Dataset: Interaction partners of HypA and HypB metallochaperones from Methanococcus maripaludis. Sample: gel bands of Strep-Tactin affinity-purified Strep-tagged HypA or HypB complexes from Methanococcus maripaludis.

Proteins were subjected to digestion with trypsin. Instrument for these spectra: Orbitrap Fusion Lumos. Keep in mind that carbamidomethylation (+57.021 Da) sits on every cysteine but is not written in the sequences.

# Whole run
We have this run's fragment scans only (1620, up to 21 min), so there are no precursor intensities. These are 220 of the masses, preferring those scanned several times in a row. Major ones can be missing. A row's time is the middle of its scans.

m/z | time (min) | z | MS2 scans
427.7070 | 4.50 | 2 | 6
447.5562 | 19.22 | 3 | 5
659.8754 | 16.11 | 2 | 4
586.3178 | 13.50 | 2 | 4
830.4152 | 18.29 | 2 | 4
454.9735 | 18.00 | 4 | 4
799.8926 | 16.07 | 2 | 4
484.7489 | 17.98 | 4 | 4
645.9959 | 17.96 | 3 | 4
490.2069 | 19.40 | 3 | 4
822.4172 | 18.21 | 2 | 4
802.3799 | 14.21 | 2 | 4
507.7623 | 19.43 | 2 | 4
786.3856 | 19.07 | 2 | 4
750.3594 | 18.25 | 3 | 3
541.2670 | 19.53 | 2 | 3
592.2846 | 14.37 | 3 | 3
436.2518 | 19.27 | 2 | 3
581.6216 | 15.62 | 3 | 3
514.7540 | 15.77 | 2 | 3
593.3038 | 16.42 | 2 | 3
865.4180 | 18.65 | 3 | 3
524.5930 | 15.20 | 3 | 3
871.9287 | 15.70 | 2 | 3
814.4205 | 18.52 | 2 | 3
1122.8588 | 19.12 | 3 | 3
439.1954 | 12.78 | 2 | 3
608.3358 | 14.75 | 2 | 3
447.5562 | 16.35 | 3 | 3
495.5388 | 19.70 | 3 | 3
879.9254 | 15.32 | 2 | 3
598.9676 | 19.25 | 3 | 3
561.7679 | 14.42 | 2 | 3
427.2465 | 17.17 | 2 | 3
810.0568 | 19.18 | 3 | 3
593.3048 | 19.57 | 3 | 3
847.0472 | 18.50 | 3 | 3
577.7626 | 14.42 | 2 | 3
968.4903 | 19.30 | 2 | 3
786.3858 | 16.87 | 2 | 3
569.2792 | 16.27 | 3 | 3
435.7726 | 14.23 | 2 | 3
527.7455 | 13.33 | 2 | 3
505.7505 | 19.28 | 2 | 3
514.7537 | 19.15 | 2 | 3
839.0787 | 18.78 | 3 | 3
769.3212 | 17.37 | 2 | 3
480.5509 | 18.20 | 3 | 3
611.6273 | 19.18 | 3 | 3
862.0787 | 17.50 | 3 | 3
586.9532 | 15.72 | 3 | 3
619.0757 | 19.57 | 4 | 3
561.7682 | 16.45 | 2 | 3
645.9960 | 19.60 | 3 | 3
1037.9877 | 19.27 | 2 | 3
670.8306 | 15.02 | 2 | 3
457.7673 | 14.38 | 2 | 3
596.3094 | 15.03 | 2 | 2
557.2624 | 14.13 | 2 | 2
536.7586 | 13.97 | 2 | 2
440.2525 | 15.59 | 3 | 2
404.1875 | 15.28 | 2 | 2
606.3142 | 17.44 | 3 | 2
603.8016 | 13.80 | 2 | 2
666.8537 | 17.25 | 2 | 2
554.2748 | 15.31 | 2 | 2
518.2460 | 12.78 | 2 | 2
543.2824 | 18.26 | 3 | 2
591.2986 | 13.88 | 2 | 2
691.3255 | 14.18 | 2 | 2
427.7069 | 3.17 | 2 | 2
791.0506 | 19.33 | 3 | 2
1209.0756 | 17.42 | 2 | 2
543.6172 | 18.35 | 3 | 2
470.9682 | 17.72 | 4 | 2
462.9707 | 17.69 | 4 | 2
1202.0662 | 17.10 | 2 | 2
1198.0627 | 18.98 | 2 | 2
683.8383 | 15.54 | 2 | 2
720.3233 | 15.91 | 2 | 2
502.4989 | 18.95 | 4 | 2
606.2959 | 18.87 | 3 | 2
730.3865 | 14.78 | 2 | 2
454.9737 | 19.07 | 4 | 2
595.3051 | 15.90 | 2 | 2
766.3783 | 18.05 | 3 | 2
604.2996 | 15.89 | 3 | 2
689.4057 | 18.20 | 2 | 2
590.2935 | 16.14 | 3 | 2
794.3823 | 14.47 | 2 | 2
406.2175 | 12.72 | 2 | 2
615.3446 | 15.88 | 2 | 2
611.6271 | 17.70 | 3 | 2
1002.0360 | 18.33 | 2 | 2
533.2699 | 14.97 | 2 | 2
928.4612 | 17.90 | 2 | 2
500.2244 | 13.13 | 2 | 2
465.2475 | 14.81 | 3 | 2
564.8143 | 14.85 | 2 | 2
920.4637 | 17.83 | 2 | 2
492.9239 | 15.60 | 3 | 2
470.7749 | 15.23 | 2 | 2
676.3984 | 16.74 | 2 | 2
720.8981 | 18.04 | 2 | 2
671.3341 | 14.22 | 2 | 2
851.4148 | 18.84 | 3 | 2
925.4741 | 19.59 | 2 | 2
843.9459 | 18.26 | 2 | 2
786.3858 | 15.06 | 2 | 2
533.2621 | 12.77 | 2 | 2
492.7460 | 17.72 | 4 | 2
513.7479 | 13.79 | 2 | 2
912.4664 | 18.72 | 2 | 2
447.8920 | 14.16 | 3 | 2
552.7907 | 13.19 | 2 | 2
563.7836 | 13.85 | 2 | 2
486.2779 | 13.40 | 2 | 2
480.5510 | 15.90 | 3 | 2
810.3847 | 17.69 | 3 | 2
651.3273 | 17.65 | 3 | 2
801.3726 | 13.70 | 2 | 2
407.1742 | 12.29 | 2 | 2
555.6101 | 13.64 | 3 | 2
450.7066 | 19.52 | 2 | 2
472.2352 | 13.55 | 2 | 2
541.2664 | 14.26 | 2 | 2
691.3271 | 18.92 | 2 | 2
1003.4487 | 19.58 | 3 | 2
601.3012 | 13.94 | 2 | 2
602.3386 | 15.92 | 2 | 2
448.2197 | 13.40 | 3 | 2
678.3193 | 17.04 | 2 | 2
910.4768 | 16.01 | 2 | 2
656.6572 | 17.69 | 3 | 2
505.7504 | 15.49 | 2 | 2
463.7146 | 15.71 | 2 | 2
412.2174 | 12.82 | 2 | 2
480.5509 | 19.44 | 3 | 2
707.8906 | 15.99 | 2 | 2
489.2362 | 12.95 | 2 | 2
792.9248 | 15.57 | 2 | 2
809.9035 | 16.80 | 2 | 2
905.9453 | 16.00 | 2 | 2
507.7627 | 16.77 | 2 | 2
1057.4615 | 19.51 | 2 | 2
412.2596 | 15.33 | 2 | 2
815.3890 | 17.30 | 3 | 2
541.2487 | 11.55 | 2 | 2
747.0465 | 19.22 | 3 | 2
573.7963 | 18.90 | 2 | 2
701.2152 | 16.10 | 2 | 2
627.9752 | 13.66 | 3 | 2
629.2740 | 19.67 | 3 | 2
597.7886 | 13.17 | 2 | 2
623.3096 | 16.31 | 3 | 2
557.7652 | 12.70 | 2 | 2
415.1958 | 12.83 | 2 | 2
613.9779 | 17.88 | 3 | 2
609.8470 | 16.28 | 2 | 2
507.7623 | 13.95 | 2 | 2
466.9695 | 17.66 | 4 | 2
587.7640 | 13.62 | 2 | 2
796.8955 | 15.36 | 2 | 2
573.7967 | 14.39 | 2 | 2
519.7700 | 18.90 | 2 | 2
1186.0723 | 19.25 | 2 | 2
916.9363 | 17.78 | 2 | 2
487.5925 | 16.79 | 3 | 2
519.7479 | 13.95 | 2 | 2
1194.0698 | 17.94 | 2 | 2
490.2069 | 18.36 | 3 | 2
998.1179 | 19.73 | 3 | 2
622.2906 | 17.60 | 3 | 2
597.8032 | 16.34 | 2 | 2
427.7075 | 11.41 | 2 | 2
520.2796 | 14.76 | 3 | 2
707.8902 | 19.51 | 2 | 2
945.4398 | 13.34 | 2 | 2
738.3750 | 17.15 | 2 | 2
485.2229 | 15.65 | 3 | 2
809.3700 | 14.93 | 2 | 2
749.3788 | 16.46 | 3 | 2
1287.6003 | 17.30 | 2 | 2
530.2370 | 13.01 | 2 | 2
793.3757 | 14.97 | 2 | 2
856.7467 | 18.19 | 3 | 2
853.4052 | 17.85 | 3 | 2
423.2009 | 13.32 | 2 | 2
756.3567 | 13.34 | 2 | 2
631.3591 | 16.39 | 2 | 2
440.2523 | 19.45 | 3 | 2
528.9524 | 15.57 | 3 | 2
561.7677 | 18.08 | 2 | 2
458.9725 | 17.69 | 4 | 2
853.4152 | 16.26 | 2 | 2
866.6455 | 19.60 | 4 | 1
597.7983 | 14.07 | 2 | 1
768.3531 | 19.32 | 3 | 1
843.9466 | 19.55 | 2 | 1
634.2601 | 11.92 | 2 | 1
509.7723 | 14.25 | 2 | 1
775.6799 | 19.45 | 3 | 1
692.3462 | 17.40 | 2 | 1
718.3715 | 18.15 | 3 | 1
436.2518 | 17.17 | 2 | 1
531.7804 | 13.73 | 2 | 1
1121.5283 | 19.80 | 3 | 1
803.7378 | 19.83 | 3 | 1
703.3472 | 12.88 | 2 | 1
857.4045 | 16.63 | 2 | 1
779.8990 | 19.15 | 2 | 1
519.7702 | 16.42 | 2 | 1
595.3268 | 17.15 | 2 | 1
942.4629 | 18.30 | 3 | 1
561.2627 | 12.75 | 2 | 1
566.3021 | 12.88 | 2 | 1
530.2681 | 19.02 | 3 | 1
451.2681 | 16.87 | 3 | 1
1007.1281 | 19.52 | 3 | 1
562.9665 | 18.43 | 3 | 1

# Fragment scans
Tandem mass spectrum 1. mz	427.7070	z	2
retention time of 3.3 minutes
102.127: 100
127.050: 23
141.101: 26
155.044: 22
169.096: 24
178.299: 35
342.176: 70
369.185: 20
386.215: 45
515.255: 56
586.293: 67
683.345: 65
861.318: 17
Fragment annotation: 342.176: y7 2+ | 586.293: y6 | 683.345: y7 | 515.255: y5 | 386.215: y4 | 141.101: int. PA-CO | 169.096: int. PA | 155.044: b2-NH3 | 369.185: y4-NH3
Peptide call: GNPAEGGPR (99%)
From: Coenzyme F420 hydrogenase subunit alpha (fruA, Q6LXG9)

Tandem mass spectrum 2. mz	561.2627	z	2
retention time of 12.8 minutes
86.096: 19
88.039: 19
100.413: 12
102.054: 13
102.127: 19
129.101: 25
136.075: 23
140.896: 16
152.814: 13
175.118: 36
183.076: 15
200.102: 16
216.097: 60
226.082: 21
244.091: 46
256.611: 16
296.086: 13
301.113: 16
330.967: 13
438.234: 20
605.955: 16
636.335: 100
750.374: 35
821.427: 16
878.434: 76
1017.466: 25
Fragment annotation: 636.335: y6 | 878.434: y9 | 216.097: a2 | 244.091: b2 | 750.374: y7 | 129.101: y1-H2O | 226.082: b2-H2O | 438.234: y4 | 301.113: b3 | 102.054: immonium E
Peptide call: NEGANPTGSFK (99%)
From: Threonine synthase (HNP87_001068, A0A7J9NI09)

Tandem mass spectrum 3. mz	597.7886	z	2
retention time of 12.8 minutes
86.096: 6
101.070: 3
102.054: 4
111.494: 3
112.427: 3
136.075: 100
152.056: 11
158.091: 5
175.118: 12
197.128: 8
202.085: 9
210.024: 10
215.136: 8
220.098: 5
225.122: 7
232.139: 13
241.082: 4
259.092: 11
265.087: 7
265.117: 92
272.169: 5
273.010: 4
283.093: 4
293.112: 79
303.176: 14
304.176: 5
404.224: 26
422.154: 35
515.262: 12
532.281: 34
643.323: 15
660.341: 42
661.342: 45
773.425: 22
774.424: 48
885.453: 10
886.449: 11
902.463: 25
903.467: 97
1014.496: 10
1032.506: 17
Fragment annotation: 136.075: immonium Y | 265.117: a2 | 293.112: b2 | 660.341: y6 | 422.154: b3 | 532.281: y5 | 404.224: y4 | 902.463: y8 | 773.425: y7 | 303.176: y3 | 232.139: y2 | 175.118: y1 | 259.092: int. EE | 86.096: immonium L/I | 158.091: y1-NH3 | 241.082: int. EE-H2O | 102.054: immonium E | 101.070: immonium Q
Peptide call: YEELQQTAGR (99%)
From: Keratin, type II cytoskeletal 5 (KRT5, P13647, Homo sapiens) (or a close relative), a common contaminant

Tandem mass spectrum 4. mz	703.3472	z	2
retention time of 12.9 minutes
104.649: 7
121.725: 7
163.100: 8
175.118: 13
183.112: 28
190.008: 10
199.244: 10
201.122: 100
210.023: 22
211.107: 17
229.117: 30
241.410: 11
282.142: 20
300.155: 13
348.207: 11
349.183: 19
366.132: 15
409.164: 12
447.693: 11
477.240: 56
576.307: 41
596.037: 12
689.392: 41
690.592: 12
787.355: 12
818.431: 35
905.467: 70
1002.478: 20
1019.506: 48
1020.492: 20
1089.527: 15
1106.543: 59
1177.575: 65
Fragment annotation: 201.122: a2 | 905.467: y8 | 1177.575: y11 | 1106.543: y10 | 477.240: y4 | 1019.506: y9 | 576.307: y5 | 689.392: y6 | 818.431: y7 | 229.117: b2 | 282.142: b3-H2O | 1002.478: y9-NH3 | 349.183: y3 | 211.107: b2-H2O | 175.118: y1 | 300.155: b3
Peptide call: EVASNSELVQSSR (99%)
From: Keratin, type I cytoskeletal 16 (KRT16, P08779, Homo sapiens) (or a close relative), a common contaminant

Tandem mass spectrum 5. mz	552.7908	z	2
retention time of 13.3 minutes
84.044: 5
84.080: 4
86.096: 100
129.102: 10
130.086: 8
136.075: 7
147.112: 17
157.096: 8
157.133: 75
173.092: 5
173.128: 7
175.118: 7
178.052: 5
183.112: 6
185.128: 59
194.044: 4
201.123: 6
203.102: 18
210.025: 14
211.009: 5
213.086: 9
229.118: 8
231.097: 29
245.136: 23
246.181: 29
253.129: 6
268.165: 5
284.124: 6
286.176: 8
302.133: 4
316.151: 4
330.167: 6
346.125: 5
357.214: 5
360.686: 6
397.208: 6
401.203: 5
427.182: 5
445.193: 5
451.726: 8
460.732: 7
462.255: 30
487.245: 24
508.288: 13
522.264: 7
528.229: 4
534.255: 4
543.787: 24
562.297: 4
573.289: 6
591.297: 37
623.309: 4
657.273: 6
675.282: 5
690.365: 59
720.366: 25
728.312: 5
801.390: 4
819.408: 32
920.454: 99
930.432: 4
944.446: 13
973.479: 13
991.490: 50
Fragment annotation: 86.096: immonium L/I | 920.454: y8 | 157.133: a2 | 690.365: y6 | 185.128: b2 | 991.490: y9 | 591.297: y5 | 819.408: y7 | 462.255: y4 | 231.097: int. TE | 246.181: y2 | 487.245: y9-H2O 2+ | 543.787: p-H2O 2+ | 203.102: int. TE-CO | 147.112: y1 | 973.479: y9-H2O | 129.102: y1-H2O | 213.086: int. TE-H2O | 229.118: int. EV | 451.726: y8-H2O 2+ | 130.086: y1-NH3 | 286.176: b3 | 460.732: y8 2+ | 284.124: int. ATE-H2O | 201.123: int. EV-CO | 573.289: y5-H2O | 397.208: b4-H2O | 330.167: int. TEV | 173.092: int. AT | 445.193: int. EVES | 357.214: y3-H2O | 346.125: int. ESE | 84.044: immonium E-H2O | 401.203: y7-H2O 2+ | 268.165: b3-H2O | 84.080: immonium K-NH3 | 302.133: int. ATE | 801.390: y7-H2O | 316.151: int. VES
Peptide call: IATEVESEVK (99%)
From: Ribonucleoside-triphosphate reductase (HNP97_001646, A0A7J9S1K7)

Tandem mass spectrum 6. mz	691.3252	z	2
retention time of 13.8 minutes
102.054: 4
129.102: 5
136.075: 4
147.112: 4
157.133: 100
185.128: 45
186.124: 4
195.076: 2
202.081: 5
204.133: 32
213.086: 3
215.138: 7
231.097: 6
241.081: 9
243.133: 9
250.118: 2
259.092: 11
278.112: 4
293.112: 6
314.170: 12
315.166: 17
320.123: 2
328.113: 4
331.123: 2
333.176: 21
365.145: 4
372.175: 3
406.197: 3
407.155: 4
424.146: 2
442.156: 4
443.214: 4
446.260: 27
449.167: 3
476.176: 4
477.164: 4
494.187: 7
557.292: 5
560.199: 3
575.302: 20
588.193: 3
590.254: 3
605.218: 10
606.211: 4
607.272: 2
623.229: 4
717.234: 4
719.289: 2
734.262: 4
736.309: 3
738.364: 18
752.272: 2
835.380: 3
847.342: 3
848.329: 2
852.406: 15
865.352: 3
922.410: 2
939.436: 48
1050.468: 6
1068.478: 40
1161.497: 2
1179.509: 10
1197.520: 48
Fragment annotation: 157.133: a2 | 939.436: y8 | 1197.520: y10 | 185.128: b2 | 1068.478: y9 | 204.133: y2 | 446.260: y4 | 333.176: y3 | 575.302: y5 | 738.364: y6 | 315.166: y3-H2O | 852.406: y7 | 314.170: b3 | 259.092: int. EE | 1179.509: y10-H2O | 243.133: int. LE | 241.081: int. EE-H2O | 494.187: int. ESNY | 215.138: int. LE-CO | 231.097: int. EE-CO | 1050.468: y9-H2O | 293.112: int. YE | 557.292: y5-H2O | 129.102: y1-H2O | 202.081: int. SN | 102.054: immonium E | 186.124: y2-H2O | 147.112: y1 | 443.214: b4 | 278.112: int. NY | 365.145: int. SNY | 136.075: immonium Y | 407.155: int. NYE | 372.175: int. LEE | 835.380: y7-NH3 | 590.254: y10-H2O 2+ | 406.197: int. YEL | 250.118: int. NY-CO | 922.410: y8-NH3 | 331.123: int. ESN | 1161.497: b10-NH3
Peptide call: ALEESNYELEGK (99%)
From: Keratin, type I cytoskeletal 10 (KRT10, P13645, Homo sapiens) (or a close relative), a common contaminant

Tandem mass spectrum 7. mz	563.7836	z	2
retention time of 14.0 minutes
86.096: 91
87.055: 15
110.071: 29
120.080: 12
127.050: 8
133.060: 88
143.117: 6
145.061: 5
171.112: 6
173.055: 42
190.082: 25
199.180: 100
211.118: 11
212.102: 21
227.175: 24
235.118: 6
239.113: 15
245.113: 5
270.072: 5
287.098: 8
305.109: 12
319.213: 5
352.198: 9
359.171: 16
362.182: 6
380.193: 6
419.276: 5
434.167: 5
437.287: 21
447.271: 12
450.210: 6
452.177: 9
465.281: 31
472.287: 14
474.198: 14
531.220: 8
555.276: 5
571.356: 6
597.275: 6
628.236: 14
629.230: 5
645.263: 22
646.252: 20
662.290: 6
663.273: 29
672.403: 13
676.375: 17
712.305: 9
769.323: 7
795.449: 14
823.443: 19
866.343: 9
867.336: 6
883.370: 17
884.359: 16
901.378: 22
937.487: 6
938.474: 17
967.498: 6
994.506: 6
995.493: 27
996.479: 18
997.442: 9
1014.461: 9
Fragment annotation: 199.180: a2 | 86.096: immonium L/I | 133.060: y1 | 173.055: y2-NH3 | 465.281: b4 | 110.071: immonium H | 190.082: y2 | 227.175: b2 | 645.263: y6-NH3 | 212.102: int. PN | 437.287: a4 | 823.443: b7 | 883.370: y8-NH3 | 676.375: b6 | 359.171: int. PNF | 239.113: int. TH | 87.055: immonium N | 795.449: a7 | 120.080: immonium F | 447.271: b4-H2O | 211.118: int. TH-CO | 352.198: int. ITH | 287.098: y3-NH3 | 994.506: b9 | 235.118: int. HP | 450.210: int. THPN | 937.487: b8 | 662.290: y6 | 555.276: p-NH3 2+ | 434.167: y4-NH3
Peptide call: IITHPNFNGN (99%)
From: Trypsin (P00761, Sus scrofa), a common contaminant

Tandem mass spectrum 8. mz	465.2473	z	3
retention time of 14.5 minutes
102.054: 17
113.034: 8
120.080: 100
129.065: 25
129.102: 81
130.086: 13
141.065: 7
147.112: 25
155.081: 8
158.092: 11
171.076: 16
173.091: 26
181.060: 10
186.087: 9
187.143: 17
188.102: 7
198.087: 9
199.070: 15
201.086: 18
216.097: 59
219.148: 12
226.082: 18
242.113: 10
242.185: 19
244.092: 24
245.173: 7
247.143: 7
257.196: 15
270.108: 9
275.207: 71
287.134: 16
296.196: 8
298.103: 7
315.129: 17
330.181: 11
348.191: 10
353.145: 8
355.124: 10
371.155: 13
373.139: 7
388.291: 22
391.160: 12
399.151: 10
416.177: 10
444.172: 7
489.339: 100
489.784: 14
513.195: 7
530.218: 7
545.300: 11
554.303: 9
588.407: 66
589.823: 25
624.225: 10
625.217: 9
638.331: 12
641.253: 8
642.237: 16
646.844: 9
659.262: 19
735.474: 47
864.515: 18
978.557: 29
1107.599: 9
Fragment annotation: 120.080: immonium F | 489.339: y4 | 129.102: y1-H2O | 275.207: y2 | 588.407: y5 | 216.097: b2 | 735.474: y6 | 978.557: y8 | 173.091: int. AE-CO | 147.112: y1 | 589.823: y10 2+ | 244.092: int. EN | 388.291: y3 | 659.262: b6 | 242.185: int. IK | 226.082: int. EN-H2O | 201.086: int. AE | 864.515: y7 | 315.129: int. NAE | 102.054: immonium E | 287.134: b3 | 642.237: b6-NH3 | 257.196: y2-H2O | 199.070: b2-NH3 | 489.784: y8 2+ | 130.086: y1-NH3 | 638.331: y11-NH3 2+ | 391.160: int. NEF | 219.148: int. FV-CO | 545.300: y9-H2O 2+ | 158.092: int. NA-CO | 330.181: int. FVT-H2O | 348.191: int. FVT | 399.151: b4-NH3 | 416.177: b4 | 186.087: int. NA | 198.087: b2-H2O | 554.303: y9 2+ | 270.108: b3-NH3 | 1107.599: y9 | 646.844: y11 2+ | 641.253: b6-H2O | 530.218: b5 | 245.173: y4 2+ | 188.102: a2 | 247.143: int. FV | 513.195: b5-NH3 | 444.172: int. AENE
Peptide call: TNAENEFVTIKK (99%)
From: Keratin, type II cytoskeletal 1 (KRT1, P04264, Homo sapiens) (or a close relative), a common contaminant

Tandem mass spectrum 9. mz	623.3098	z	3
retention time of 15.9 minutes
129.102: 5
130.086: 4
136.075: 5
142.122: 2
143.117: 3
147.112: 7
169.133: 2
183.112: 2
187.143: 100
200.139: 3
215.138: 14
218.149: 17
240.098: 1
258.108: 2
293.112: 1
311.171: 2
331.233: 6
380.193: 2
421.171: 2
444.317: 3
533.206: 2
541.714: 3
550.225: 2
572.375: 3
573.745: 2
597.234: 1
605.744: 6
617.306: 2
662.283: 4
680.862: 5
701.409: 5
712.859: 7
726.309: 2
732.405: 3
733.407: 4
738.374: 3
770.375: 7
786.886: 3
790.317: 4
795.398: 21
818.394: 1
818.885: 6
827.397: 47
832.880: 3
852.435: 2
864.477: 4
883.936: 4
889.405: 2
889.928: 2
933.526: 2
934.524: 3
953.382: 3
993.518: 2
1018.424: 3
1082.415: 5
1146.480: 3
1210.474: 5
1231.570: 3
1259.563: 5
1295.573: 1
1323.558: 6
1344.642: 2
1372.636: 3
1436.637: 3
Fragment annotation: 187.143: a2 | 827.397: y13 2+ | 795.398: y13-CH4SO 2+ | 218.149: y2 | 215.138: b2 | 147.112: y1 | 712.859: y11 2+ | 770.375: y12 2+ | 818.885: y13-NH3 2+ | 331.233: y3 | 680.862: y11-CH4SO 2+ | 129.102: y1-H2O | 136.075: immonium Y | 864.477: y7 | 883.936: y14 2+ | 130.086: y1-NH3 | 200.139: y2-H2O | 444.317: y4 | 738.374: y12-CH4SO 2+ | 572.375: y5 | 421.171: int. QEY | 258.108: int. QE | 311.171: b3-H2O | 617.306: p-H2O 3+ | 993.518: y8 | 293.112: int. EY | 240.098: int. QE-H2O | 818.394: y13-H2O 2+
Peptide call: TLNDM[+15.9949]RQEYEQLIAK (99%)
From: Keratin, type I cytoskeletal 9 (KRT9, P35527, Homo sapiens) (or a close relative), a common contaminant

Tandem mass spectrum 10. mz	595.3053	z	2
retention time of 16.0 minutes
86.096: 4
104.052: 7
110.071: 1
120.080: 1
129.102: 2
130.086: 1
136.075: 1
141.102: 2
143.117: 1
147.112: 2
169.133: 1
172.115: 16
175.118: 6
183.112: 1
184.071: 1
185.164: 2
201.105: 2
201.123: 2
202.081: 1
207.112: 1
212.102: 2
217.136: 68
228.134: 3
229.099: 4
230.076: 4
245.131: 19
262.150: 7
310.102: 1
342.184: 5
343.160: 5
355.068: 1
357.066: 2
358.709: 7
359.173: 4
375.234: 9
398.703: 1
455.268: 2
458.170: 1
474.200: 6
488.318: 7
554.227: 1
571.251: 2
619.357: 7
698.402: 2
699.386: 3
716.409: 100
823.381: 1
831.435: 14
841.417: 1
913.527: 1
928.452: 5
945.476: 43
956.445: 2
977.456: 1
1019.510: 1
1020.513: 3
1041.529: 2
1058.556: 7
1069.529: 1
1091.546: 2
Fragment annotation: 716.409: y6 | 217.136: a2 | 945.476: y8 | 245.131: b2 | 831.435: y7 | 375.234: y3 | 488.318: y4 | 262.150: y2 | 358.709: y6 2+ | 619.357: y5 | 104.052: immonium M | 1058.556: y9 | 474.200: b4 | 175.118: y1 | 343.160: int. LND | 342.184: int. PMI | 928.452: b8 | 229.099: int. PM | 86.096: immonium L/I | 359.173: b3 | 230.076: int. ND | 228.134: int. LN | 699.386: y6-NH3 | 571.251: b5 | 1041.529: y9-NH3 | 201.105: int. PM-CO | 201.123: int. IS | 455.268: int. PMII | 698.402: y6-H2O | 202.081: int. ND-CO | 183.112: int. IS-H2O | 554.227: b5-NH3 | 458.170: int. NDPM
Peptide call: MLNDPMIISR (99%)
From: Energy-converting hydrogenase B subunit N (HNP85_000861, A0A7J9NXG3)

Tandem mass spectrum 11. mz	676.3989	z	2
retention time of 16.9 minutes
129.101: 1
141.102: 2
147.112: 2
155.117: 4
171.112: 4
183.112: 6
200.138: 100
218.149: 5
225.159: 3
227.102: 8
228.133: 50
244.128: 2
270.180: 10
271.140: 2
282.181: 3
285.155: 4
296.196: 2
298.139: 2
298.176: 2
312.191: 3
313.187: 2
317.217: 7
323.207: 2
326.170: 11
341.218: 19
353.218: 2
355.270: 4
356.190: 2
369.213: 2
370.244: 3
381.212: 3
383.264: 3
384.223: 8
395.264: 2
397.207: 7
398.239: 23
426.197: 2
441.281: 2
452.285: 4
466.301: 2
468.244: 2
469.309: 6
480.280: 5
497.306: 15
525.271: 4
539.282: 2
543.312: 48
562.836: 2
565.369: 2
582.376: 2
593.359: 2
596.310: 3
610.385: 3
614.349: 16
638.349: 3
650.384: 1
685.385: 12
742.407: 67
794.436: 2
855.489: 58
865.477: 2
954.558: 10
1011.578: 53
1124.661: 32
Fragment annotation: 200.138: a2 | 742.407: y8 | 855.489: y9 | 1011.578: y11 | 228.133: b2 | 543.312: y5 | 1124.661: y12 | 398.239: b4 | 341.218: b3 | 614.349: y6 | 497.306: b5 | 685.385: y7 | 326.170: int. PEV | 270.180: int. IGV | 954.558: y10 | 227.102: int. PE | 397.207: int. APEV | 317.217: y3 | 469.309: a5 | 218.149: y2 | 480.280: b5-NH3 | 171.112: int. IG | 381.212: b4-NH3 | 610.385: b6 | 383.264: int. IIGV | 370.244: a4 | 323.207: b3-H2O | 147.112: y1 | 298.139: int. APE | 562.836: y12 2+ | 593.359: b6-NH3 | 313.187: int. IGAA | 650.384: b7-NH3 | 129.101: y1-H2O
Peptide call: NIIGVIGAAPEVAK (99%)
From: F420-non-reducing hydrogenase subunit alpha (vhuA, Q6LWL5)

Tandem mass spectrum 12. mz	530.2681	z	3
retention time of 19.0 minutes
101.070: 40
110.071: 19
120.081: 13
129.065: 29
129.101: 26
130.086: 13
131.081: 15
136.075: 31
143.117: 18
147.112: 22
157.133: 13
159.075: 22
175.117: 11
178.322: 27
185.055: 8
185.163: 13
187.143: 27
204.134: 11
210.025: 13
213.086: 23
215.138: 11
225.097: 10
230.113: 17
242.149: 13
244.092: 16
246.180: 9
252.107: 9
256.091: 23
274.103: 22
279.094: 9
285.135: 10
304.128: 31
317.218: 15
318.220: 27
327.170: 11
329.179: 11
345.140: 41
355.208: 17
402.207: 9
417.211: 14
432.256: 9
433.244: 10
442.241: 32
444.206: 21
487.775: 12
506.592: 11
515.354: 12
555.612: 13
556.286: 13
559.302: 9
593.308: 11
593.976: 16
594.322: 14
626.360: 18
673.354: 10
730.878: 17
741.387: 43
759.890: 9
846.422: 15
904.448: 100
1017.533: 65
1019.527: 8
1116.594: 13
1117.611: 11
Fragment annotation: 904.448: y8 | 1017.533: y9 | 741.387: y7 | 345.140: int. ADSA | 101.070: a2 | 442.241: y4 | 136.075: immonium Y | 129.065: b2 | 129.101: y1-H2O | 256.091: int. ADS-H2O | 147.112: y1 | 274.103: int. ADS | 159.075: int. SA | 110.071: immonium H | 626.360: y6 | 230.113: int. SAA | 355.208: y3 | 730.878: y14 2+ | 244.092: b3 | 131.081: int. SA-CO | 594.322: y11 2+ | 1116.594: y10 | 130.086: y1-NH3 | 242.149: int. AAV | 329.179: int. SAAV | 225.097: int. SH | 673.354: y13 2+ | 279.094: int. YD
Peptide call: GADSAAVIYDAISHAK (99%)
From: Signal recognition particle receptor FtsY (ftsY, A0A8T4H3E9)

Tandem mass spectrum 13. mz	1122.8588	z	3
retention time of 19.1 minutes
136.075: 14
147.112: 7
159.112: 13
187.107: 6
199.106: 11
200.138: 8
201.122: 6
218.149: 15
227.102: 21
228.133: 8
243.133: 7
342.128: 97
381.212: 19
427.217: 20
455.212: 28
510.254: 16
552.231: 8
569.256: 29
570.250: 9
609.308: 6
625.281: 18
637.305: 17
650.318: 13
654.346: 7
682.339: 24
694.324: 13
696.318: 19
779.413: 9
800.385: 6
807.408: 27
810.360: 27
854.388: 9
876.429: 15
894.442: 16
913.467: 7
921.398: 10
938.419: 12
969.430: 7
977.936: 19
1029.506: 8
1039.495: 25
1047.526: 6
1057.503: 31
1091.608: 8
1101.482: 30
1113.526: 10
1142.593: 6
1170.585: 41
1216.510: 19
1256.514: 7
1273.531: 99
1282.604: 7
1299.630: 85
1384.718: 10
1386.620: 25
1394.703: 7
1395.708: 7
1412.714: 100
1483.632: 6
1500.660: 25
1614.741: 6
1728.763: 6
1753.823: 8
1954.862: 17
Fragment annotation: 1412.714: b13 | 1273.531: y11 | 342.128: int. PED | 1299.630: b12 | 1170.585: b11 | 1057.503: b10 | 1101.482: y9 | 569.256: int. PEDIN | 455.212: int. LPED | 807.408: b8 | 810.360: y7 | 1039.495: b10-H2O | 1386.620: y12 | 1500.660: y13 | 682.339: int. PEDINL | 227.102: int. PE | 977.936: y17 2+ | 696.318: y6 | 381.212: y3 | 1216.510: y10 | 625.281: y5 | 637.305: b6 | 1954.862: y17 | 894.442: b9 | 510.254: y4 | 218.149: y2 | 876.429: b9-H2O | 136.075: immonium Y | 694.324: b7 | 159.112: a2 | 650.318: b12 2+ | 938.419: y8 | 199.106: int. PE-CO | 1384.718: a13 | 921.398: y8-NH3 | 779.413: a8 | 228.133: int. IN | 1029.506: a10 | 1753.823: b16 | 200.138: y2-H2O | 1395.708: b13-H2O M+1 | 1256.514: y11-NH3 | 1282.604: b12-NH3 | 243.133: int. IE | 147.112: y1 | 1394.703: b13-H2O | 609.308: a6 | 187.107: b2 | 201.122: y2-NH3 | 1483.632: y13-NH3 | 1047.526: b19 2+ | 1728.763: y15 | 1142.593: a11
Peptide call: SVANQHGLSYIELPEDINLGDYQNADEYAK (99%)
From: Uncharacterized solute-binding protein MMP1652 (MMP1652, P61618)

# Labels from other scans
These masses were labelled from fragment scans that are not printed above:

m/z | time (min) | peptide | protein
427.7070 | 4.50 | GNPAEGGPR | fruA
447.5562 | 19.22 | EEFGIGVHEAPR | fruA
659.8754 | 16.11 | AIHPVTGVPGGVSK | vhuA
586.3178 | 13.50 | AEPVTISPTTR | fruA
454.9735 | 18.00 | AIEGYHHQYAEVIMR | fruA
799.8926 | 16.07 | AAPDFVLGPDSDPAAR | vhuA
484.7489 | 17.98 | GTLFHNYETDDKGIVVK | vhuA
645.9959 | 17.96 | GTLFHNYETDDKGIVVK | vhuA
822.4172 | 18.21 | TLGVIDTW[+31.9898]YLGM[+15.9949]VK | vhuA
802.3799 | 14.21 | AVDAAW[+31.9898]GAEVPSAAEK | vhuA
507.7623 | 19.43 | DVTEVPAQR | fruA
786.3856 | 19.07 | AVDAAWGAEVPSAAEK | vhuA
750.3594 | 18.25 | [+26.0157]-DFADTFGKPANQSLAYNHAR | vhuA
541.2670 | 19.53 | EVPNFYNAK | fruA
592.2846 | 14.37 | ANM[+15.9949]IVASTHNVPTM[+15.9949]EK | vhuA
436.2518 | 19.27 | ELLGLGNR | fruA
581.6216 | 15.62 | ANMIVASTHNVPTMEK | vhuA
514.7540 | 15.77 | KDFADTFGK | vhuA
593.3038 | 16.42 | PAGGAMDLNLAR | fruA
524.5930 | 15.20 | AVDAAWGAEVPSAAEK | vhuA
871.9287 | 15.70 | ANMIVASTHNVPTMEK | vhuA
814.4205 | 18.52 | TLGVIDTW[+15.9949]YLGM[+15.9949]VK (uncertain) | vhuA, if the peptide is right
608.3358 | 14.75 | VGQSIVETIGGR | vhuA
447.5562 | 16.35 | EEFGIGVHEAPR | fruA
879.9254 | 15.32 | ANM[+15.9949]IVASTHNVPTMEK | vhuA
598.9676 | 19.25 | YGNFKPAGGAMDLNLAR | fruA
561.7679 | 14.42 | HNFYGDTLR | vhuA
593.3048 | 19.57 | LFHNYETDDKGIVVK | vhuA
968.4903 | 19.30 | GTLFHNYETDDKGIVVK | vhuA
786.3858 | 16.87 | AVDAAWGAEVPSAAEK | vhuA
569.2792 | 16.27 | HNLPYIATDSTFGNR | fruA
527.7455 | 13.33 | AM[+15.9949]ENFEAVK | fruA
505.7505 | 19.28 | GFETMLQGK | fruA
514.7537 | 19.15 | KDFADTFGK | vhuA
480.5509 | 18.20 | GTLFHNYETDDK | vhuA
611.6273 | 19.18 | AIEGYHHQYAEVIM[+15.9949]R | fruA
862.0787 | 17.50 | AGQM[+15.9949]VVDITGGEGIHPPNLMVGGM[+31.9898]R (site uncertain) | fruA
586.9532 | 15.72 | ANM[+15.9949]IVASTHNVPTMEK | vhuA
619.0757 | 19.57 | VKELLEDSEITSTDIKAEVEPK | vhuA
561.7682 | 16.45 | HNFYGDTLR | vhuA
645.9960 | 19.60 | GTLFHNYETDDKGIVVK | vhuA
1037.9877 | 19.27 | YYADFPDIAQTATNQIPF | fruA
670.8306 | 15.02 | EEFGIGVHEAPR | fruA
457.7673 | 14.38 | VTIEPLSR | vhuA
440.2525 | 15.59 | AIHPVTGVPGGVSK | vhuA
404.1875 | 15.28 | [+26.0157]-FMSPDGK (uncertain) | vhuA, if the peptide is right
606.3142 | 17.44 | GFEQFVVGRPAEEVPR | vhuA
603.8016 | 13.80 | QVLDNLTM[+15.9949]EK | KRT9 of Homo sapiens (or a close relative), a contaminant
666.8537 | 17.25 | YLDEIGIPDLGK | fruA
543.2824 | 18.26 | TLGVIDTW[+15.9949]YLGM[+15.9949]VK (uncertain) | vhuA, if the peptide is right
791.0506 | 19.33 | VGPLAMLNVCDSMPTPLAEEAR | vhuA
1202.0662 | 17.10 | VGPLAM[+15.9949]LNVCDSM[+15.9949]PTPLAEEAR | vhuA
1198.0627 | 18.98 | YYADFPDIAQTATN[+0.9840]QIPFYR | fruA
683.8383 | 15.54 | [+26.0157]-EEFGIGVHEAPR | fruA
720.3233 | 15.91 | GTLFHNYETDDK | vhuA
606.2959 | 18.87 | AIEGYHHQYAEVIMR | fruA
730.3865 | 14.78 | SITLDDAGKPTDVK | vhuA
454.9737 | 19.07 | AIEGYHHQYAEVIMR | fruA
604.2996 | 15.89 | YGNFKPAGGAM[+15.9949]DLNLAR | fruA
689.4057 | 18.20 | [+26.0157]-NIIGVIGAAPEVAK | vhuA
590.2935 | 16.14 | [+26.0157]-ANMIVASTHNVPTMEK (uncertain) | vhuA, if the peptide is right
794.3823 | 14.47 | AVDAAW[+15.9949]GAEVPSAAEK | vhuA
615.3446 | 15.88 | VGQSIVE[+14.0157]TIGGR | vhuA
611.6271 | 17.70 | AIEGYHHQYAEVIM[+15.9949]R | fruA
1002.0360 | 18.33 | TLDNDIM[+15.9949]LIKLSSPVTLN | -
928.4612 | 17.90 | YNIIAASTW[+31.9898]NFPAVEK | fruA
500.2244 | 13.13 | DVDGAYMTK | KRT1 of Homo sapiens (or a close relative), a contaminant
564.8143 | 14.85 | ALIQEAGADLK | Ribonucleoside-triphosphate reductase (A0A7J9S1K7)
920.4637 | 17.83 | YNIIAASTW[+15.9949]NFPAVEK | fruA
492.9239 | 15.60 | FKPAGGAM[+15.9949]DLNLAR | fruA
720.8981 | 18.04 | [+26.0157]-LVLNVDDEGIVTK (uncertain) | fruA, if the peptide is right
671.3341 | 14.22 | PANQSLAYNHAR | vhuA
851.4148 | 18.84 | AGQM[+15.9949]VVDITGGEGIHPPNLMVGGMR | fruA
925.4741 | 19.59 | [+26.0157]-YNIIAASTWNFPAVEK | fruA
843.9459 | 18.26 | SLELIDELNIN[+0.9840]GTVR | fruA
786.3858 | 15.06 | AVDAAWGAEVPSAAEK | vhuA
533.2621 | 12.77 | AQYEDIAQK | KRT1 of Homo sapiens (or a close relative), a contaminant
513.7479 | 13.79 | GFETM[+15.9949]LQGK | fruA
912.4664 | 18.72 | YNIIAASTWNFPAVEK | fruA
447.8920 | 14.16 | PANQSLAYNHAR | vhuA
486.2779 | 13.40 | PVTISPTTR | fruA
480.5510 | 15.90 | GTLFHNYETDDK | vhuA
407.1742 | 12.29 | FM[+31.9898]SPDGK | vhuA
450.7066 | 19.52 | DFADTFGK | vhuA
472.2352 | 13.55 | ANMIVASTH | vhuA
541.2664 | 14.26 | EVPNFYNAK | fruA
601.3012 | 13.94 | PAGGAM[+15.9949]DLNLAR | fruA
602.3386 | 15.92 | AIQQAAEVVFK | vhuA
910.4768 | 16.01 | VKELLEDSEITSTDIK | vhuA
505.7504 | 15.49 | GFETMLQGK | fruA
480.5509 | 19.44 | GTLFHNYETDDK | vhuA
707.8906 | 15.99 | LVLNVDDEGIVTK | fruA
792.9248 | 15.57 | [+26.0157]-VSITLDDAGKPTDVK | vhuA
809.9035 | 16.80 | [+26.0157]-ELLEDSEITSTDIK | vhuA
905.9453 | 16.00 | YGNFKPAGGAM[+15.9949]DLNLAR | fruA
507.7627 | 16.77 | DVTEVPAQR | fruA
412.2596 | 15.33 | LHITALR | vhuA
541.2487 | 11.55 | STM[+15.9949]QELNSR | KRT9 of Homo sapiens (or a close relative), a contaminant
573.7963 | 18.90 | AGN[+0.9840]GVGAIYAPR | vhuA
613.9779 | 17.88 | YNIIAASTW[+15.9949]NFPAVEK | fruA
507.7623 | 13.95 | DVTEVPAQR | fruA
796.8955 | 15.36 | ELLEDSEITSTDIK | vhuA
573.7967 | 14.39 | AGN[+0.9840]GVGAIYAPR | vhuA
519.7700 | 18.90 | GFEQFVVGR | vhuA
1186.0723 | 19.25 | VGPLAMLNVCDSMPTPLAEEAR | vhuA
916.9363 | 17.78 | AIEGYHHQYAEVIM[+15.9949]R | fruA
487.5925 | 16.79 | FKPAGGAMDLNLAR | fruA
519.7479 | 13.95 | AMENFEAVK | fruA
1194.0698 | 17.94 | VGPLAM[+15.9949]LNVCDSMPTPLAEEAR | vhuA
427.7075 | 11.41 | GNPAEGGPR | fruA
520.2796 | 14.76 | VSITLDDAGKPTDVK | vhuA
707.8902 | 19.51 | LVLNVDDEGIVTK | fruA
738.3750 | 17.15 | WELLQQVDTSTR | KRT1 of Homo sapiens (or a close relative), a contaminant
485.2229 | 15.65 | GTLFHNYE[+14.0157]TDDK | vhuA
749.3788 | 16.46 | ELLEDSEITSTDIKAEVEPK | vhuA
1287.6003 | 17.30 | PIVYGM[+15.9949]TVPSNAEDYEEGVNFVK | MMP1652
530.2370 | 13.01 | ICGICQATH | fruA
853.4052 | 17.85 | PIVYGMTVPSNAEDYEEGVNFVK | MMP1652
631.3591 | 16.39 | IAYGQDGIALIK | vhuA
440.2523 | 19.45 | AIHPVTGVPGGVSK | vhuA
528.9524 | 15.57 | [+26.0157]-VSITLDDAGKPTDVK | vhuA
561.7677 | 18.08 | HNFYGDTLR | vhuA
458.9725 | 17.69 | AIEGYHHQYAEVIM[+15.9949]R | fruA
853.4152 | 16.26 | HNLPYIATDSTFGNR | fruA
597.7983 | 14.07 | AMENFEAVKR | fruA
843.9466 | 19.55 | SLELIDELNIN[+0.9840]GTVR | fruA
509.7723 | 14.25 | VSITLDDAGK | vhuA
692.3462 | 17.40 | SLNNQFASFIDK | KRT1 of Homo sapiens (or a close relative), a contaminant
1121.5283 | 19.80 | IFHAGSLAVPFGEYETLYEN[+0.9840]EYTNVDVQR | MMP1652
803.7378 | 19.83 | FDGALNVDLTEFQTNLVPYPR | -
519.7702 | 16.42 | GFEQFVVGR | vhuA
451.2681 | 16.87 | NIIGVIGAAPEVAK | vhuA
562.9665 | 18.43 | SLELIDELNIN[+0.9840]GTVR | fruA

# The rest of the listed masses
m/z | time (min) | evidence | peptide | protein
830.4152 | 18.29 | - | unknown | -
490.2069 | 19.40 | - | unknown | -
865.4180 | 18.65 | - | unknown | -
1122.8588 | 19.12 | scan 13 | SVANQHGLSYIELPEDINLGDYQNADEYAK | MMP1652
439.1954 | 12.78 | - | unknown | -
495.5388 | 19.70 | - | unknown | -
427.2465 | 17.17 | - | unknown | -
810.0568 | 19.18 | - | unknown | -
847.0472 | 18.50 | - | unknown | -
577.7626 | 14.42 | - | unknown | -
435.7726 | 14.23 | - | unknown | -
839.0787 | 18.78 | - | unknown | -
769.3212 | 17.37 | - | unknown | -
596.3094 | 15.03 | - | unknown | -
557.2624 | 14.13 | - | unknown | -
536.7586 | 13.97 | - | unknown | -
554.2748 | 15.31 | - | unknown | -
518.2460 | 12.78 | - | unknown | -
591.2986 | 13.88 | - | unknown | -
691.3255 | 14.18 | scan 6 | ALEESNYELEGK | KRT10 of Homo sapiens (or a close relative), a contaminant
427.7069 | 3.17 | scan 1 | GNPAEGGPR | fruA
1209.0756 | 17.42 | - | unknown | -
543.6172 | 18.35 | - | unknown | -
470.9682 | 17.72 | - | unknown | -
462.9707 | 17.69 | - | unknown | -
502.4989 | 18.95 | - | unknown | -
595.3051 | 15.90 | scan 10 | MLNDPMIISR | Energy-converting hydrogenase B subunit N (A0A7J9NXG3)
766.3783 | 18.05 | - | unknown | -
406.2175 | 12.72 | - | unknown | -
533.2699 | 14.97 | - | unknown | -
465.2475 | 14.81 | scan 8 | TNAENEFVTIKK | KRT1 of Homo sapiens (or a close relative), a contaminant
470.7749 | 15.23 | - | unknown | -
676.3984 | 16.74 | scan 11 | NIIGVIGAAPEVAK | vhuA
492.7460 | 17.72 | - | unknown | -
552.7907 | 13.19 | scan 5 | IATEVESEVK | Ribonucleoside-triphosphate reductase (A0A7J9S1K7)
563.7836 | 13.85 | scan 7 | IITHPNFNGN | Trypsin (P00761) of Sus scrofa, a contaminant
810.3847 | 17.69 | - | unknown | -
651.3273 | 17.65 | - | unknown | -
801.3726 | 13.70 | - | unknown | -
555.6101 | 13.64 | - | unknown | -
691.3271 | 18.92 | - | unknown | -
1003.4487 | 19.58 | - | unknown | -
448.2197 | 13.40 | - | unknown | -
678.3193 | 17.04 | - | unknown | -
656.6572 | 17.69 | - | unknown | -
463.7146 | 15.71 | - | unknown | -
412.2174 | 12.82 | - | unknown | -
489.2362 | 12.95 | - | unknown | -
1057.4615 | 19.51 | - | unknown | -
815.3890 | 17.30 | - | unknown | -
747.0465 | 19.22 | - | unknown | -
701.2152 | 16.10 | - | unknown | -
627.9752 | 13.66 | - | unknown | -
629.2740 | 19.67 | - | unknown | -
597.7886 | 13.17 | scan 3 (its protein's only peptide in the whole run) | YEELQQTAGR | KRT5 of Homo sapiens (or a close relative), a contaminant (rests on one peptide)
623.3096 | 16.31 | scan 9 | TLNDM[+15.9949]RQEYEQLIAK | KRT9 of Homo sapiens (or a close relative), a contaminant
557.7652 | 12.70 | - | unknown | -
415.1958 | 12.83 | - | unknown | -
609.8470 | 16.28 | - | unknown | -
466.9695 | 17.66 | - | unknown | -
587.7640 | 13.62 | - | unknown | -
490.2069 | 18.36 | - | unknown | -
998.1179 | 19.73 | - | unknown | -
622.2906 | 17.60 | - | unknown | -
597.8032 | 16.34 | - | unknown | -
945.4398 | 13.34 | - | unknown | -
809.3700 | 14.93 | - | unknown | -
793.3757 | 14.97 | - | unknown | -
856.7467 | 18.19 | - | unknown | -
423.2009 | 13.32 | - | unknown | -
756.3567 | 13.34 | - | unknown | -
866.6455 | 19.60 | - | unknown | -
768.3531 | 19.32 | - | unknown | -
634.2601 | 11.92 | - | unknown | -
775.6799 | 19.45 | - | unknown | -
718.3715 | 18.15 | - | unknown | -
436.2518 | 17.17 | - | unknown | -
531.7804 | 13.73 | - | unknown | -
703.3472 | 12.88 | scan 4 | EVASNSELVQSSR | KRT16 of Homo sapiens (or a close relative), a contaminant
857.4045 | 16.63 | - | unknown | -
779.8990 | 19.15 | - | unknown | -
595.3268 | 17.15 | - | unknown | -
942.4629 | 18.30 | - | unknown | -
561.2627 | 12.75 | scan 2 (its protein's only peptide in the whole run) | NEGANPTGSFK | Threonine synthase (A0A7J9NI09) (rests on one peptide)
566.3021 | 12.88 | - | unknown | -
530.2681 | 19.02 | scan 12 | GADSAAVIYDAISHAK | ftsY
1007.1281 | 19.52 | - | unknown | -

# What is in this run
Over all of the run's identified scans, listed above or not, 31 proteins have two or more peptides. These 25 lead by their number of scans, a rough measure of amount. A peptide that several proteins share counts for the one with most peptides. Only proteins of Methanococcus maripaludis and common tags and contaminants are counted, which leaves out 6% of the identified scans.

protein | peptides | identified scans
F420-non-reducing hydrogenase subunit alpha (vhuA, Q6LWL5) | 75 | 280
Coenzyme F420 hydrogenase subunit alpha (fruA, Q6LXG9) | 52 | 198
Uncharacterized solute-binding protein MMP1652 (MMP1652, P61618) | 19 | 33
Keratin, type II cytoskeletal 1 (KRT1, P04264, Homo sapiens), a common contaminant | 23 | 31
Keratin, type I cytoskeletal 9 (KRT9, P35527, Homo sapiens), a common contaminant | 14 | 22
Keratin, type I cytoskeletal 10 (KRT10, P13645, Homo sapiens), a common contaminant | 16 | 21
Ribonucleoside-triphosphate reductase (HNP97_001646, A0A7J9S1K7) | 15 | 19
ABC transporter substrate-binding protein (H0S71_02985, A0A8T3VW04) | 9 | 15
Trypsin (P00761, Sus scrofa), a common contaminant | 9 | 14
Proteasome-activating nucleotidase (pan, Q6LWR0) | 9 | 13
S-layer protein (slp, Q6M088) | 9 | 12
Energy-converting hydrogenase B subunit N (HNP85_000861, A0A7J9NXG3) | 8 | 10
Keratin, type II cytoskeletal 2 epidermal (KRT2, P35908, Homo sapiens), a common contaminant | 8 | 8
Acetyl-CoA C-acetyltransferase (H0S71_02745, A0A2L1CCD4) | 8 | 8
Methyl-coenzyme M reductase subunit beta (HNP88_001639, A0A7J9NPS6) | 5 | 8
Aspartokinase (H0S71_01715, A0A7J9NP46) | 7 | 7
Peptide chain release factor subunit 1 (prf1, P61731) | 6 | 7
Keratin, type I cytoskeletal 14 (KRT14, P02533, Homo sapiens), a common contaminant | 6 | 6
Fructose-1,6-bisphosphate aldolase/phosphatase (fbp, A0A7J9PSJ8) | 6 | 6
Translation initiation factor 2 subunit gamma (eif2g, Q6LXY6) | 5 | 6
Methanogenesis marker 15 protein (H0S71_08055, A0A7J9NLR8) | 4 | 4
2-aminoadipate transaminase (HNP85_001531, A0A8T4H1G5) | 3 | 3
Digeranylgeranylglycerophospholipid reductase (MMP0388, Q6M083) (or a close relative) | 2 | 2
Keratin, type I cytoskeletal 16 (KRT16, P08779, Homo sapiens), a common contaminant | 2 | 2
Arabinose 5-phosphate isomerase KdsD (kdsD, A0A2L1CCV9) | 2 | 2